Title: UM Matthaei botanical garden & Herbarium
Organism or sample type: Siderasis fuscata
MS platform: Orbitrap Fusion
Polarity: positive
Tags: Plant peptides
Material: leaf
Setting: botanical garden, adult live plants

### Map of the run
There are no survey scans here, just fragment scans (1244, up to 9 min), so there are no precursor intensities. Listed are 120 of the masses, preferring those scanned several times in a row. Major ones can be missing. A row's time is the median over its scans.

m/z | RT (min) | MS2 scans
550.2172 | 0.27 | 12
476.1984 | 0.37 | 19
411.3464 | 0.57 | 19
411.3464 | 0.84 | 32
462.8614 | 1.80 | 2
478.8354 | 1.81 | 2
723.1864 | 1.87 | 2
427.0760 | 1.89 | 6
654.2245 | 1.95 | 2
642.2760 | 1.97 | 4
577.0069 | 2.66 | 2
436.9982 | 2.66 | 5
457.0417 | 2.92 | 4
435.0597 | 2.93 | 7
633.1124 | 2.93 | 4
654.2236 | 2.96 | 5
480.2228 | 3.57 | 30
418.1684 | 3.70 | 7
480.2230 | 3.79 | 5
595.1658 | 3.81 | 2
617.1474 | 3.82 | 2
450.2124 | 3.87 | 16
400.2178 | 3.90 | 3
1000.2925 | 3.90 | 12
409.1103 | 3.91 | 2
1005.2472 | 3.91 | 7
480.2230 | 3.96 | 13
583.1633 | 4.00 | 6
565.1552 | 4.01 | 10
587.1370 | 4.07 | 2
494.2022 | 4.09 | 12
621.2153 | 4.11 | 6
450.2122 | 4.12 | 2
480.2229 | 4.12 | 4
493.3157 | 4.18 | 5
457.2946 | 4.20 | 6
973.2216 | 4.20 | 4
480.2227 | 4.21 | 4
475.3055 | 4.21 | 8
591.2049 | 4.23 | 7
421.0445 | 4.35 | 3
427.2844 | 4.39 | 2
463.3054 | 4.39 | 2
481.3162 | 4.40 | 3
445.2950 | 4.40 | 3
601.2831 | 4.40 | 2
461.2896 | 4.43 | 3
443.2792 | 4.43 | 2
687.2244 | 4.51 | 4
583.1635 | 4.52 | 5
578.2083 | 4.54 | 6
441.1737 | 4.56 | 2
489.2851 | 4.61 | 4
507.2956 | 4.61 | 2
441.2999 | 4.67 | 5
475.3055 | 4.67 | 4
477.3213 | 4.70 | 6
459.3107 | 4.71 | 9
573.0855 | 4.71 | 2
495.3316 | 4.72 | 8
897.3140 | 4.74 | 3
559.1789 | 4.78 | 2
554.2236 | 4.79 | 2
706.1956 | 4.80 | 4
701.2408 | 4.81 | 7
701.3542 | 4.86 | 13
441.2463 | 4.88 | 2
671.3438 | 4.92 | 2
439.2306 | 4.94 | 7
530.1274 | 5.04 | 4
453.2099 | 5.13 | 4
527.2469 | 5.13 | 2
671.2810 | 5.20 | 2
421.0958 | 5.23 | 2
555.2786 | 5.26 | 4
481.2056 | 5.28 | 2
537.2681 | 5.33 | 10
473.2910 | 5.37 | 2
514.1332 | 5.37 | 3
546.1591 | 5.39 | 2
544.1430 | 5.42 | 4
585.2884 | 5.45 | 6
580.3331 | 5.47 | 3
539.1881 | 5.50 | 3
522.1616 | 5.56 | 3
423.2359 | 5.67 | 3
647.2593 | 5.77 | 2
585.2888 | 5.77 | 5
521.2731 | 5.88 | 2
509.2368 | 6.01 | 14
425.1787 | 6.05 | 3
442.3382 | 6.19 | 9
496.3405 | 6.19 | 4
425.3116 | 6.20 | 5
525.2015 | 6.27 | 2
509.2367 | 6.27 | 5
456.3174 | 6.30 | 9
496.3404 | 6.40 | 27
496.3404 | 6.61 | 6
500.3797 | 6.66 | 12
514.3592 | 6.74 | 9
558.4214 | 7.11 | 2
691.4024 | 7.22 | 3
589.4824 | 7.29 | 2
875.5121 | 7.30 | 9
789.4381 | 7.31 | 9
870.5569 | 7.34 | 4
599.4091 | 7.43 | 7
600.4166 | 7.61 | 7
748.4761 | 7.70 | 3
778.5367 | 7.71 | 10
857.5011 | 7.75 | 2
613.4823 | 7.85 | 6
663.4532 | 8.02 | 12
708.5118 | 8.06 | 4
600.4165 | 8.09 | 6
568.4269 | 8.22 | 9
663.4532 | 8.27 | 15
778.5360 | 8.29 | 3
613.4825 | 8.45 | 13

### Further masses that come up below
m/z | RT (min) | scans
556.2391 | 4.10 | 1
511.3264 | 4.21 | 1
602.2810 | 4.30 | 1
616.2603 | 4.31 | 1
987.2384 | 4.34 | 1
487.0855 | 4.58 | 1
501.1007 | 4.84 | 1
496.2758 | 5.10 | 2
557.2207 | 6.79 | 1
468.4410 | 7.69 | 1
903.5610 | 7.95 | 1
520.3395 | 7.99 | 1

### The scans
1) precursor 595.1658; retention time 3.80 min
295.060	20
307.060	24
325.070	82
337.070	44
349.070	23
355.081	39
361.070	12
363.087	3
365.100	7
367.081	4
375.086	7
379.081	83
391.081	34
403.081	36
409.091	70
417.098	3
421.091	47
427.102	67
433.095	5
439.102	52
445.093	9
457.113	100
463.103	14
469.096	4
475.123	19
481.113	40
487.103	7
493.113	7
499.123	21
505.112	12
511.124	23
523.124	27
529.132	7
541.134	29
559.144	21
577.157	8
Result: [M+H]+, C27H30O15, O=c1cc(-c2ccc(O)cc2)oc2c(C3OC(CO)C(O)C(O)C3O)c(O)c(C3OC(CO)C(O)C(O)C3O)c(O)c12, Vicenin 2 [level 2]. Belongs to Flavonoids.

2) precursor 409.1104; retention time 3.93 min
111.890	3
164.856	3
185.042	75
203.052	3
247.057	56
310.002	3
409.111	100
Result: Precursor loses C6H10O5 to 247.057. [M+Na]+ of C17H22O10; a weak lead is Sinapoylhexoside, COc1cc(C=CC(=O)OC2OC(CO)C(O)C(O)C2O)cc(OC)c1O or something close to it.
Candidates for C17H22O10 [M+Na]+, with the chance of each: Sinapoylhexoside, COc1cc(C=CC(=O)OC2OC(CO)C(O)C(O)C2O)cc(OC)c1O (13%); Sinapic acid O-glucoside, COc1cc(C=CC(=O)O)cc(OC)c1OC1OC(CO)C(O)C(O)C1O (7%); none of these (80%)

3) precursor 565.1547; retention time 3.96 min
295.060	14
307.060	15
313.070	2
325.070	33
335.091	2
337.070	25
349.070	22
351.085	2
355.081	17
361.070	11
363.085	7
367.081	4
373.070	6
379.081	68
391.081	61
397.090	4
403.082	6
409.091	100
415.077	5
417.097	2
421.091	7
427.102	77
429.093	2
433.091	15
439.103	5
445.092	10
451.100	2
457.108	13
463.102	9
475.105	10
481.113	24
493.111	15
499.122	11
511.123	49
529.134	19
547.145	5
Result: Putatively Isoschaftoside (C26H28O14, [M+H]+): O=c1cc(-c2ccc(O)cc2)oc2c(C3OC(CO)C(O)C(O)C3O)c(O)c(C3OCC(O)C(O)C3O)c(O)c12 Ambiguous: Schaftoside (O=c1cc(-c2ccc(O)cc2)oc2c(C3OCC(O)C(O)C3O)c(O)c(C3OC(CO)C(O)C(O)C3O)c(O)c12) fits too. Class: Phenylpropanoids and polyketides > Flavonoids.

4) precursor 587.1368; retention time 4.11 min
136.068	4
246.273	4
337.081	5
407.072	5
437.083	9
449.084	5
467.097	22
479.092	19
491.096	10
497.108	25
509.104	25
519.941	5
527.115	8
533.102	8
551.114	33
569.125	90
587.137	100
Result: Appears at about the same time as scan 3, and the two masses fit one molecule, C26H28O14, as [M+H]+ there and [M+Na]+ here. Going by this scan only: Tentative: Schaftoside (C26H28O14, [M+Na]+), O=c1cc(-c2ccc(O)cc2)oc2c(C3OCC(O)C(O)C3O)c(O)c(C3OC(CO)C(O)C(O)C3O)c(O)c12, or a close isomer. Could also be Isoschaftoside (O=c1cc(-c2ccc(O)cc2)oc2c(C3OC(CO)C(O)C(O)C3O)c(O)c(C3OCC(O)C(O)C3O)c(O)c12). Belongs to Flavonoids.

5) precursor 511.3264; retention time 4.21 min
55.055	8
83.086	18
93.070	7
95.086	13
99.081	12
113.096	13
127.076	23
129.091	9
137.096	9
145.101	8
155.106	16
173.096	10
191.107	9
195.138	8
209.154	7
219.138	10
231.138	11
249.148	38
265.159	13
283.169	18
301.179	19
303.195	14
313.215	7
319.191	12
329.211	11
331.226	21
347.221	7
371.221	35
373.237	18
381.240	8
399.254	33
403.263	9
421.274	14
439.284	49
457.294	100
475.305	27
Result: C28H46O8, [M+H]+: CC(CC(O)C(C)(O)C1CCC2(O)C3=CC(=O)C4CC(O)C(O)CC4(C)C3CCC12C)C(C)(O)CO or an isomer (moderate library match). Ambiguous: CC(CC(O)C(C)(O)C1CCC2(O)C3=C(CCC12C)C1(C)CC(O)C(O)CC1C(=O)C3)C(C)(O)CO fits too. Class: Lipids and lipid-like molecules / Steroids and steroid derivatives.

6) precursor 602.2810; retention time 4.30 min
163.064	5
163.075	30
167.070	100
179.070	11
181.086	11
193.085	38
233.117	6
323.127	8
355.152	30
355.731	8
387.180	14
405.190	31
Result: [M+NH4]+ of C28H40O13; a weak lead is COc1cc(CC(CO)C(COC2OC(CO)C(O)C(O)C2O)Cc2cc(OC)c(O)c(OC)c2)cc(OC)c1O or something close to it. Class: Lignan glycosides.
Candidates for C28H40O13 [M+NH4]+, with the chance of each: COc1cc(CC(CO)C(COC2OC(CO)C(O)C(O)C2O)Cc2cc(OC)c(O)c(OC)c2)cc(OC)c1O (23%); COCC(Cc1cc(OC)c(O)c(OC)c1)C(COC1OC(CO)C(O)C(O)C1O)Cc1cc(O)c(O)c(OC)c1 (4%); COc1cc(CC(CO)C(CO)Cc2cc(OC)c(OC3OC(CO)C(O)C(O)C3O)c(OC)c2)cc(OC)c1O (3%); none of these (70%)

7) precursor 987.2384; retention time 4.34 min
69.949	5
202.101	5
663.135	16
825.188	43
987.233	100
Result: Precursor loses C6H10O5 to 825.188, C12H20O10 to 663.135. [M+Na]+ of C43H48O25; a weak lead is Allivictoside H, COc1cc(C=CC(=O)OC2C(Oc3c(-c4ccc(OC5OC(CO)C(O)C(O)C5O)c(O)c4)oc4cc(OC5OC(CO)C(O)C(O)C5O)cc(O)c4c3=O)OC(CO)C(O)C2O)ccc1O or something close to it. Class: Flavonoids.
Candidates for C43H48O25 [M+Na]+, with the chance of each: Allivictoside H, COc1cc(C=CC(=O)OC2C(Oc3c(-c4ccc(OC5OC(CO)C(O)C(O)C5O)c(O)c4)oc4cc(OC5OC(CO)C(O)C(O)C5O)cc(O)c4c3=O)OC(CO)C(O)C2O)ccc1O (8%); COc1cc(C=CC(=O)OCC2OC(OC3C(Oc4c(-c5ccc(O)c(O)c5)oc5cc(OC6OC(CO)C(O)C(O)C6O)cc(O)c5c4=O)OC(CO)C(O)C3O)C(O)C(O)C2O)ccc1O (in silico) (6%); none of these (86%)

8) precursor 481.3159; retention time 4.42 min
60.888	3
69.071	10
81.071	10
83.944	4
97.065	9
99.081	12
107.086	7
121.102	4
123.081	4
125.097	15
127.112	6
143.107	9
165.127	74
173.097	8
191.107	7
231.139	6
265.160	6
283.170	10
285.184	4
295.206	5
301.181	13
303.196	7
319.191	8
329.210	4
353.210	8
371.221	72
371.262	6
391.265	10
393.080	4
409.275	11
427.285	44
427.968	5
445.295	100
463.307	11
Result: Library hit: Ecdysterone; C27H44O7; [M+H]+; CC(C)(O)CCC(O)C(C)(O)C1CCC2(O)C3=CC(=O)C4CC(O)C(O)CC4(C)C3CCC12C. The isomer CC(C)(O)CCC(O)C(C)(O)C1CCC2(O)C3=C(CCC12C)C1(C)CC(O)C(O)CC1C(=O)C3 fits about as well. (Steroids and steroid derivatives)

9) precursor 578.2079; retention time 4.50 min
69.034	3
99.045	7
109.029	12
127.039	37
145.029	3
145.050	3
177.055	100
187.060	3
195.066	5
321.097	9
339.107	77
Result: [M+NH4]+ of C24H32O15; a weak lead is COc1cc(C=CC(=O)OCC2OC(CO)(OC3OC(COC(C)=O)C(O)C(O)C3O)C(O)C2O)ccc1O or something close to it. Class: Cinnamic acids and derivatives.
Candidates for C24H32O15 [M+NH4]+, with the chance of each: COc1cc(C=CC(=O)OCC2OC(CO)(OC3OC(COC(C)=O)C(O)C(O)C3O)C(O)C2O)ccc1O (23%); none of these (77%)

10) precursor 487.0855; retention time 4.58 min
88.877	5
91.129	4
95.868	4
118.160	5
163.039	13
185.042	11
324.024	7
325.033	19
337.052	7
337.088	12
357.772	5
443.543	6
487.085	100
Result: Precursor loses C6H10O5 to 325.033. [M+Na]+ of C21H20O12; a weak lead is Hyperoside, O=c1c(OC2OC(CO)C(O)C(O)C2O)c(-c2ccc(O)c(O)c2)oc2cc(O)cc(O)c12 or something close to it. Class: Flavonoids.
Candidates for C21H20O12 [M+Na]+, with the chance of each: Hyperoside, O=c1c(OC2OC(CO)C(O)C(O)C2O)c(-c2ccc(O)c(O)c2)oc2cc(O)cc(O)c12 (18%); O=c1c(OC2OC(CO)C(O)C(O)C2O)c(-c2cc(O)cc(O)c2)oc2cc(O)cc(O)c12 (7%); Isoquercitroside, O=c1c(OC2OC(C(O)CO)C(O)C2O)c(-c2ccc(O)c(O)c2)oc2cc(O)cc(O)c12 (6%); Spiraeoside, O=c1c(O)c(-c2ccc(OC3OC(CO)C(O)C(O)C3O)c(O)c2)oc2cc(O)cc(O)c12 (5%); O=c1c(OC2OC(CO)C(O)C(O)C2O)c(-c2ccc(O)cc2O)oc2cc(O)cc(O)c12 (3%); none of these (61%)

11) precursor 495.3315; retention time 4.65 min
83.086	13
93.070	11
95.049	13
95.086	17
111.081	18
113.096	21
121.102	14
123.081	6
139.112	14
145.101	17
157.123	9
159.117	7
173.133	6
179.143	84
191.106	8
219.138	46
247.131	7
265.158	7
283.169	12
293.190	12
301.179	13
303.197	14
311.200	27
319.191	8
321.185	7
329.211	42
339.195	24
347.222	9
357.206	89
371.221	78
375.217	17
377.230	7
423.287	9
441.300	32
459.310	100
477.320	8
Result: [M+H]+ of C28H46O7; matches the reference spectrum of CC(CC(O)C(C)(O)C1CCC2(O)C3=C(CCC12C)C1(C)CC(O)C(O)CC1C(=O)C3)C(C)(C)O. Ambiguous: Panuosterone (CC(C)C(C)(O)CC(O)C(C)(O)C1CCC2(O)C3=CC(=O)C4CC(O)C(O)CC4(C)C3CCC12C) fits too.

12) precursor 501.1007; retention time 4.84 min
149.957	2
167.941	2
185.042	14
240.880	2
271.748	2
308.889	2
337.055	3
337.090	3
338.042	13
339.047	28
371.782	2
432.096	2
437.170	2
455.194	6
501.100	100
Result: Precursor loses C6H10O5 to 339.047. [M+Na]+ of C22H22O12; a weak lead is Isorhamnetin-3-O-glucoside, COc1cc(-c2oc3cc(O)cc(O)c3c(=O)c2OC2OC(CO)C(O)C(O)C2O)ccc1O or something close to it. Class: Flavonoids.

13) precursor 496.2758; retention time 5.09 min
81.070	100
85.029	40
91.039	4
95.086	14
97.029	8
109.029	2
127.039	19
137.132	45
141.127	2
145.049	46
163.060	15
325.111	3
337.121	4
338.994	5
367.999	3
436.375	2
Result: [M+NH4]+ of C22H38O11; a weak lead is Jasminoside N, CC(C)=CCCC(C)=CCOC1OC(COC2OC(CO)C(O)C(O)C2O)C(O)C(O)C1O or something close to it. Class: Prenol lipids.
Candidates for C22H38O11 [M+NH4]+, with the chance of each: Jasminoside N, CC(C)=CCCC(C)=CCOC1OC(COC2OC(CO)C(O)C(O)C2O)C(O)C(O)C1O (12%); C=CC(C)(CCC=C(C)C)OC1OC(CO)C(OC2OC(CO)C(O)C(O)C2O)C(O)C1O (9%); CC(C)=CCCC(C)=CCOC1OC(CO)C(OC2OC(CO)C(O)C(O)C2O)C(O)C1O (6%); C=CC(C)(CCC=C(C)C)OC1OC(COC2OC(CO)C(O)C(O)C2O)C(O)C(O)C1O (in silico) (3%); none of these (70%)

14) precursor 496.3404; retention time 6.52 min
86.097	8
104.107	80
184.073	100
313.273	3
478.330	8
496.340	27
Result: LPC 16:0, C24H50NO7P, [M+H]+; lysophosphatidylcholine by its class-specific fragments.

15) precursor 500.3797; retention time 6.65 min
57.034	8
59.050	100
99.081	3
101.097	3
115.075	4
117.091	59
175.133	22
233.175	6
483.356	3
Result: Likely PPG (8), CC(O)COC(C)COC(C)COC(C)COC(C)COC(C)COC(C)COC(C)CO (C24H50O9, [M+NH4]+). Class: Organooxygen compounds.
Candidates for C24H50O9 [M+NH4]+, with the chance of each: PPG (8), CC(O)COC(C)COC(C)COC(C)COC(C)COC(C)COC(C)COC(C)CO (72%); CC(O)COC(C)COC(C)COC(C)COCC(C)OCC(C)OCC(C)OCC(C)O (6%); none of these (22%)

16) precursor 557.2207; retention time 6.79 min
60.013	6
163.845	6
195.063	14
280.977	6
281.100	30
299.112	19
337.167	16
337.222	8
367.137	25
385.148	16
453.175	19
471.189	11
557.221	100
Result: Likely CC(O)CC(=O)OC(C)CC(=O)OC(C)CC(=O)OC(C)CC(=O)OC(C)CC(=O)OC(C)CC(=O)O (C24H38O13, [M+Na]+). Class: Carboxylic acids and derivatives.
Candidates for C24H38O13 [M+Na]+, with the chance of each: CC(O)CC(=O)OC(C)CC(=O)OC(C)CC(=O)OC(C)CC(=O)OC(C)CC(=O)OC(C)CC(=O)O (77%); none of these (23%)

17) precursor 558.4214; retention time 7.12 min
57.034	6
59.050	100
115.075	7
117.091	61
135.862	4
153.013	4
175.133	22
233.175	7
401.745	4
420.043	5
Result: [M+NH4]+ of C27H56O10: PPG (9), CC(O)COC(C)COC(C)COC(C)COC(C)COC(C)COC(C)COC(C)COC(C)CO. Class: Organooxygen compounds.
Candidates for C27H56O10 [M+NH4]+, with the chance of each: PPG (9), CC(O)COC(C)COC(C)COC(C)COC(C)COC(C)COC(C)COC(C)COC(C)CO (97%); none of these (3%)

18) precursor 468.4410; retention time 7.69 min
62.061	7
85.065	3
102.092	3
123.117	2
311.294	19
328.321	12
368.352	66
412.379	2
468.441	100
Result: [M+H]+ of C29H57NO3; probably CCCCCCCCCCCCCCCCCC(=O)OCCN1C(C)(C)CC(O)CC1(C)C or a near isomer. Class: Fatty Acyls.

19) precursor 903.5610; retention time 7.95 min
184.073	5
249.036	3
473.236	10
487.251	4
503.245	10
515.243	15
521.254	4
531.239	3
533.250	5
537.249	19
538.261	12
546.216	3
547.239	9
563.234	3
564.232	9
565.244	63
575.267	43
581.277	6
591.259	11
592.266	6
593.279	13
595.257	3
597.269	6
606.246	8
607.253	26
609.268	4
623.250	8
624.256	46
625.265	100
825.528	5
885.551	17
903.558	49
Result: Precursor loses H2O to 885.551. [M+H]+ of C55H74N4O7; a weak lead is C=Cc1c(C)c2cc3nc(c4c5nc(cc6[nH]c(cc1[nH]2)c(C)c6CC)C(C)=C5C(=O)OC4(O)C(=O)OC)C(CCC(=O)OCC=C(C)CCCC(C)CCCC(C)CCCC(C)C)C3C or something close to it. This scan alone may not settle the call.

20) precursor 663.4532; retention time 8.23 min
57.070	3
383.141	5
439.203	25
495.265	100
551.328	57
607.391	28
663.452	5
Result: Neutral formula C42H63O4P ([M+H]+); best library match Tris(2,4-di-tert-butylphenyl)phosphate, SMILES CC(C)(C)c1ccc(OP(=O)(Oc2ccc(C(C)(C)C)cc2C(C)(C)C)Oc2ccc(C(C)(C)C)cc2C(C)(C)C)c(C(C)(C)C)c1. Belongs to Organic phosphoric acids and derivatives.

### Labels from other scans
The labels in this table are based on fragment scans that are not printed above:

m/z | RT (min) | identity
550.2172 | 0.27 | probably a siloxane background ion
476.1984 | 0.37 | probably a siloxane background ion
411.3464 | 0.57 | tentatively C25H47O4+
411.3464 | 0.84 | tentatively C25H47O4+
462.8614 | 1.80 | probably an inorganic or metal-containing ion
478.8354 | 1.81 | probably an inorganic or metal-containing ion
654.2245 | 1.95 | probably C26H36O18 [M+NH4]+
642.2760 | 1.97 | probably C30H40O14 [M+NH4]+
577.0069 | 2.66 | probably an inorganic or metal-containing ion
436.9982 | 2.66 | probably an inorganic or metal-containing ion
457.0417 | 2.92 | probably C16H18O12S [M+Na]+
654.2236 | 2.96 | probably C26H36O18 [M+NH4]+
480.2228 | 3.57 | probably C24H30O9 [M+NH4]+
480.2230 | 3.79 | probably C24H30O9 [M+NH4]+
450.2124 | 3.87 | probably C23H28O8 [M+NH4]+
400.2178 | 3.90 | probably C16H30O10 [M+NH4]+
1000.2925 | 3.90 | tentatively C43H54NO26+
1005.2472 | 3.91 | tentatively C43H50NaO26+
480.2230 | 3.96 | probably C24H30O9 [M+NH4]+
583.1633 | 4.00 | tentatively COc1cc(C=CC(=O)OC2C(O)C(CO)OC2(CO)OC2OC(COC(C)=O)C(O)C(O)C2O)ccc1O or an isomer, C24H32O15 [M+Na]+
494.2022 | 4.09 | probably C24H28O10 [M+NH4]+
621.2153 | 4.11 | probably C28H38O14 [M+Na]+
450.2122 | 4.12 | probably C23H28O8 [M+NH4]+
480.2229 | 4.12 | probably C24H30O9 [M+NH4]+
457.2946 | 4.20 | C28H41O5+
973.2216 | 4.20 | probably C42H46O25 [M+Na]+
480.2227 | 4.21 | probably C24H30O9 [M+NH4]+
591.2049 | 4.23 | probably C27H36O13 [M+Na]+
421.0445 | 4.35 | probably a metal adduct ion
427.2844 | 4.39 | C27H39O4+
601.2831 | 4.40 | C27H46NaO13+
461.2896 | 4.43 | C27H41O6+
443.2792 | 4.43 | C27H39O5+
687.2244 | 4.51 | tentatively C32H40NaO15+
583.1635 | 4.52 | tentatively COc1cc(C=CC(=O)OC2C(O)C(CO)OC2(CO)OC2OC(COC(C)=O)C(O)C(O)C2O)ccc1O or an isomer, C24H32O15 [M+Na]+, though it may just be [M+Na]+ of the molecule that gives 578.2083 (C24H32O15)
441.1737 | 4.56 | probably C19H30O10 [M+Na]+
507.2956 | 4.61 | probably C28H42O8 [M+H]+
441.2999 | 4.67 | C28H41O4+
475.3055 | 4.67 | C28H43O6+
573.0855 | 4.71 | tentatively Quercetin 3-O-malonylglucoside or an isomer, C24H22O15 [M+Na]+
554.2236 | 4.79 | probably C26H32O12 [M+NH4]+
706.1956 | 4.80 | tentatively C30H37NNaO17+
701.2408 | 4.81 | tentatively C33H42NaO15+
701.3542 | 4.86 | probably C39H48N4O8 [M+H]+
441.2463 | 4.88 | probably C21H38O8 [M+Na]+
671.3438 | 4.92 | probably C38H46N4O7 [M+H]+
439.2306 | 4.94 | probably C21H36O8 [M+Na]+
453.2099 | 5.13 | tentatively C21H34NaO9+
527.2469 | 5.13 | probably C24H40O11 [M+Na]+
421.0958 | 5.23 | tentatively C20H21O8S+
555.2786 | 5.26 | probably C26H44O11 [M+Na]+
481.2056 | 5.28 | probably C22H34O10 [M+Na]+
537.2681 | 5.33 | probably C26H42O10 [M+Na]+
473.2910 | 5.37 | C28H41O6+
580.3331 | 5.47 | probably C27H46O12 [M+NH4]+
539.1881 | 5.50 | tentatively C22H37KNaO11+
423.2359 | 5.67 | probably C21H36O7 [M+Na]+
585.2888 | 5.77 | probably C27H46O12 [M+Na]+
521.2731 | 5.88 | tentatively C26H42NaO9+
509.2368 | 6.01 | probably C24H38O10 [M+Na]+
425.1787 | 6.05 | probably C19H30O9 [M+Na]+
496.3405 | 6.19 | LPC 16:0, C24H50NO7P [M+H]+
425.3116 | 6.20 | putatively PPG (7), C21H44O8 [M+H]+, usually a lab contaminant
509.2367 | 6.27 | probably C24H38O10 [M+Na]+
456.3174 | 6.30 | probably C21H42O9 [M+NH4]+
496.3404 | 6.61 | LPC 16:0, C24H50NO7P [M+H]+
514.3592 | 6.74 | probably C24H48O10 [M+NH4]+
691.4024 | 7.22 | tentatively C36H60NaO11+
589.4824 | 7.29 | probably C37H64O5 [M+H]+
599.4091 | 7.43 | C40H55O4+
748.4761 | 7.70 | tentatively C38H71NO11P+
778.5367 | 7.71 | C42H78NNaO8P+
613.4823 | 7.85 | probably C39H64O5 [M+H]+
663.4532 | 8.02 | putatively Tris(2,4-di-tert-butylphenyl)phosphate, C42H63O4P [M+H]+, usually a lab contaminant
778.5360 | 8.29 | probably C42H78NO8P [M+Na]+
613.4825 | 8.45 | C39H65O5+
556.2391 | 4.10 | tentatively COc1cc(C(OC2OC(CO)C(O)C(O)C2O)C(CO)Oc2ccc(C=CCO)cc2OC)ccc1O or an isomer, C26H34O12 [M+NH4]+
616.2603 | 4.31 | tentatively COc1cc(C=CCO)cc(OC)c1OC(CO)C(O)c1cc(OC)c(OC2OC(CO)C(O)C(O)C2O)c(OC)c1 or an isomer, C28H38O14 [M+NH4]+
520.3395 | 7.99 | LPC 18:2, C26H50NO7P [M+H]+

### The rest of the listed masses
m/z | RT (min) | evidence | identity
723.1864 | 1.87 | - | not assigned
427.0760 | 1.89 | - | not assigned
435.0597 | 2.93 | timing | probably [M+H]+ of the molecule that gives 457.0417 (C16H18O12S)
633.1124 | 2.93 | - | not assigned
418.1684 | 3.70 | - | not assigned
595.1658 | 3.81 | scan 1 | putatively Vicenin 2, C27H30O15 [M+H]+
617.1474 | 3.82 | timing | probably [M+Na]+ of the molecule that gives 595.1658 (putatively Vicenin 2)
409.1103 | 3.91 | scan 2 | tentatively Sinapoylhexoside or an isomer, C17H22O10 [M+Na]+
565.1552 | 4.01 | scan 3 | putatively Isoschaftoside or an isomer, C26H28O14 [M+H]+
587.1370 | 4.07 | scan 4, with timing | tentatively Schaftoside or an isomer, C26H28O14 [M+Na]+, though it may just be [M+Na]+ of the molecule that gives 565.1552 (putatively Isoschaftoside or an isomer)
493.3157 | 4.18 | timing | probably [M+H-H2O]+ of the molecule that gives 511.3264 (C28H46O8)
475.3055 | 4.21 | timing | probably [M+H-2H2O]+ of the molecule that gives 511.3264 (C28H46O8)
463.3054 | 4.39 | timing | probably [M+H-H2O]+ of the molecule that gives 481.3162 (putatively Ecdysterone or an isomer)
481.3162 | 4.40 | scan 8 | putatively Ecdysterone or an isomer, C27H44O7 [M+H]+
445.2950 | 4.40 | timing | probably [M+H-2H2O]+ of the molecule that gives 481.3162 (putatively Ecdysterone or an isomer)
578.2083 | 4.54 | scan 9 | tentatively COc1cc(C=CC(=O)OCC2OC(CO)(OC3OC(COC(C)=O)C(O)C(O)C3O)C(O)C2O)ccc1O or an isomer, C24H32O15 [M+NH4]+
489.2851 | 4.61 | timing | probably [M+H-H2O]+ of the molecule that gives 507.2956 (C28H42O8)
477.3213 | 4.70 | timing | probably [M+H-H2O]+ of the molecule that gives 495.3316 (C28H46O7)
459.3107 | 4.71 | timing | probably [M+H-2H2O]+ of the molecule that gives 495.3316 (C28H46O7)
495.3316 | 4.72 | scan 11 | putatively CC(CC(O)C(C)(O)C1CCC2(O)C3=C(CCC12C)C1(C)CC(O)C(O)CC1C(=O)C3)C(C)(C)O or an isomer, C28H46O7 [M+H]+
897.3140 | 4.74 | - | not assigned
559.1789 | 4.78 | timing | probably [M+Na]+ of the molecule that gives 554.2236 (C26H32O12)
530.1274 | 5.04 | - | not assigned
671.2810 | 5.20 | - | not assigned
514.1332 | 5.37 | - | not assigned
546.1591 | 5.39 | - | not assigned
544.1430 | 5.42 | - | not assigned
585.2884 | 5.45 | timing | probably [M+Na]+ of the molecule that gives 580.3331 (C27H46O12)
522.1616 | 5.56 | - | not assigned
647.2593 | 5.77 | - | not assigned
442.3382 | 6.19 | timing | probably [M+NH4]+ of the molecule that gives 425.3116 (putatively PPG (7)), usually a lab contaminant
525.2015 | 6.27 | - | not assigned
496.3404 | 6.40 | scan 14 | LPC 16:0, C24H50NO7P [M+H]+
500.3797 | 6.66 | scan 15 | likely PPG (8), C24H50O9 [M+NH4]+, usually a lab contaminant
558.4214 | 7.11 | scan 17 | PPG (9), C27H56O10 [M+NH4]+, usually a lab contaminant
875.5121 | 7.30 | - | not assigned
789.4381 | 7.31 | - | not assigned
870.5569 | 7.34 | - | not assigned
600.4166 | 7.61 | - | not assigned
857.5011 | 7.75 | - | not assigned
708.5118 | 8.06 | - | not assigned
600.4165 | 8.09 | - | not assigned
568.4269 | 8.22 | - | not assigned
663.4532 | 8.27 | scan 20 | putatively Tris(2,4-di-tert-butylphenyl)phosphate, C42H63O4P [M+H]+, usually a lab contaminant
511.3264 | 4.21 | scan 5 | tentatively CC(CC(O)C(C)(O)C1CCC2(O)C3=CC(=O)C4CC(O)C(O)CC4(C)C3CCC12C)C(C)(O)CO or an isomer, C28H46O8 [M+H]+
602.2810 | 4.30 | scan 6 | tentatively COc1cc(CC(CO)C(COC2OC(CO)C(O)C(O)C2O)Cc2cc(OC)c(O)c(OC)c2)cc(OC)c1O or an isomer, C28H40O13 [M+NH4]+
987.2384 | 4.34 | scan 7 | tentatively Allivictoside H or an isomer, C43H48O25 [M+Na]+
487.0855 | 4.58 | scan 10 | tentatively Hyperoside or an isomer, C21H20O12 [M+Na]+
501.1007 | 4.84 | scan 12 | tentatively Isorhamnetin-3-O-glucoside or an isomer, C22H22O12 [M+Na]+
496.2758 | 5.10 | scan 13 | tentatively Jasminoside N or an isomer, C22H38O11 [M+NH4]+
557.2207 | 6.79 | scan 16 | likely CC(O)CC(=O)OC(C)CC(=O)OC(C)CC(=O)OC(C)CC(=O)OC(C)CC(=O)OC(C)CC(=O)O, C24H38O13 [M+Na]+, usually a lab contaminant
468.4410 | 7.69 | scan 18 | likely CCCCCCCCCCCCCCCCCC(=O)OCCN1C(C)(C)CC(O)CC1(C)C or an isomer, C29H57NO3 [M+H]+, usually a lab contaminant
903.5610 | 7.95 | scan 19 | tentatively C=Cc1c(C)c2cc3nc(c4c5nc(cc6[nH]c(cc1[nH]2)c(C)c6CC)C(C)=C5C(=O)OC4(O)C(=O)OC)C(CCC(=O)OCC=C(C)CCCC(C)CCCC(C)CCCC(C)C)C3C or an isomer, C55H74N4O7 [M+H]+

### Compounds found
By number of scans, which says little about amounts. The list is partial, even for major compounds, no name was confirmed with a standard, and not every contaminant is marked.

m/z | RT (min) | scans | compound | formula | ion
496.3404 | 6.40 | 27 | LPC 16:0 | C24H50NO7P | [M+H]+
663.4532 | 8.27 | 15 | putatively Tris(2,4-di-tert-butylphenyl)phosphate, usually a lab contaminant | C42H63O4P | [M+H]+
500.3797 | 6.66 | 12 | likely PPG (8), usually a lab contaminant | C24H50O9 | [M+NH4]+
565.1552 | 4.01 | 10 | putatively Isoschaftoside or an isomer | C26H28O14 | [M+H]+
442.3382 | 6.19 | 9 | putatively PPG (7), usually a lab contaminant | C21H44O8 | probably [M+NH4]+
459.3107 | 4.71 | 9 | putatively CC(CC(O)C(C)(O)C1CCC2(O)C3=C(CCC12C)C1(C)CC(O)C(O)CC1C(=O)C3)C(C)(C)O or an isomer | C28H46O7 | probably [M+H-2H2O]+
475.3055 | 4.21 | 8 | tentatively CC(CC(O)C(C)(O)C1CCC2(O)C3=CC(=O)C4CC(O)C(O)CC4(C)C3CCC12C)C(C)(O)CO or an isomer | C28H46O8 | probably [M+H-2H2O]+
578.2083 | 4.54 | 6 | tentatively COc1cc(C=CC(=O)OCC2OC(CO)(OC3OC(COC(C)=O)C(O)C(O)C3O)C(O)C2O)ccc1O or an isomer | C24H32O15 | [M+NH4]+
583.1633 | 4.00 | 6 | tentatively COc1cc(C=CC(=O)OC2C(O)C(CO)OC2(CO)OC2OC(COC(C)=O)C(O)C(O)C2O)ccc1O or an isomer | C24H32O15 | [M+Na]+
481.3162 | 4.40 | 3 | putatively Ecdysterone or an isomer | C27H44O7 | [M+H]+
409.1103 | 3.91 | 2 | tentatively Sinapoylhexoside or an isomer | C17H22O10 | [M+Na]+
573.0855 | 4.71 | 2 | tentatively Quercetin 3-O-malonylglucoside or an isomer | C24H22O15 | [M+Na]+
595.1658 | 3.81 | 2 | putatively Vicenin 2 | C27H30O15 | [M+H]+
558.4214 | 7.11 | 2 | PPG (9), usually a lab contaminant | C27H56O10 | [M+NH4]+
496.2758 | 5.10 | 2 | tentatively Jasminoside N or an isomer | C22H38O11 | [M+NH4]+
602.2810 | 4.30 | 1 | tentatively COc1cc(CC(CO)C(COC2OC(CO)C(O)C(O)C2O)Cc2cc(OC)c(O)c(OC)c2)cc(OC)c1O or an isomer | C28H40O13 | [M+NH4]+
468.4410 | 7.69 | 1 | likely CCCCCCCCCCCCCCCCCC(=O)OCCN1C(C)(C)CC(O)CC1(C)C or an isomer, usually a lab contaminant | C29H57NO3 | [M+H]+
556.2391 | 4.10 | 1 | tentatively COc1cc(C(OC2OC(CO)C(O)C(O)C2O)C(CO)Oc2ccc(C=CCO)cc2OC)ccc1O or an isomer | C26H34O12 | [M+NH4]+
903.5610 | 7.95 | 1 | tentatively C=Cc1c(C)c2cc3nc(c4c5nc(cc6[nH]c(cc1[nH]2)c(C)c6CC)C(C)=C5C(=O)OC4(O)C(=O)OC)C(CCC(=O)OCC=C(C)CCCC(C)CCCC(C)CCCC(C)C)C3C or an isomer | C55H74N4O7 | [M+H]+
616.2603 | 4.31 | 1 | tentatively COc1cc(C=CCO)cc(OC)c1OC(CO)C(O)c1cc(OC)c(OC2OC(CO)C(O)C(O)C2O)c(OC)c1 or an isomer | C28H38O14 | [M+NH4]+
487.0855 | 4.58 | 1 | tentatively Hyperoside or an isomer | C21H20O12 | [M+Na]+
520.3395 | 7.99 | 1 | LPC 18:2 | C26H50NO7P | [M+H]+
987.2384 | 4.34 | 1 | tentatively Allivictoside H or an isomer | C43H48O25 | [M+Na]+
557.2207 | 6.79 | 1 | likely CC(O)CC(=O)OC(C)CC(=O)OC(C)CC(=O)OC(C)CC(=O)OC(C)CC(=O)OC(C)CC(=O)O, usually a lab contaminant | C24H38O13 | [M+Na]+
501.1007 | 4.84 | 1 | tentatively Isorhamnetin-3-O-glucoside or an isomer | C22H22O12 | [M+Na]+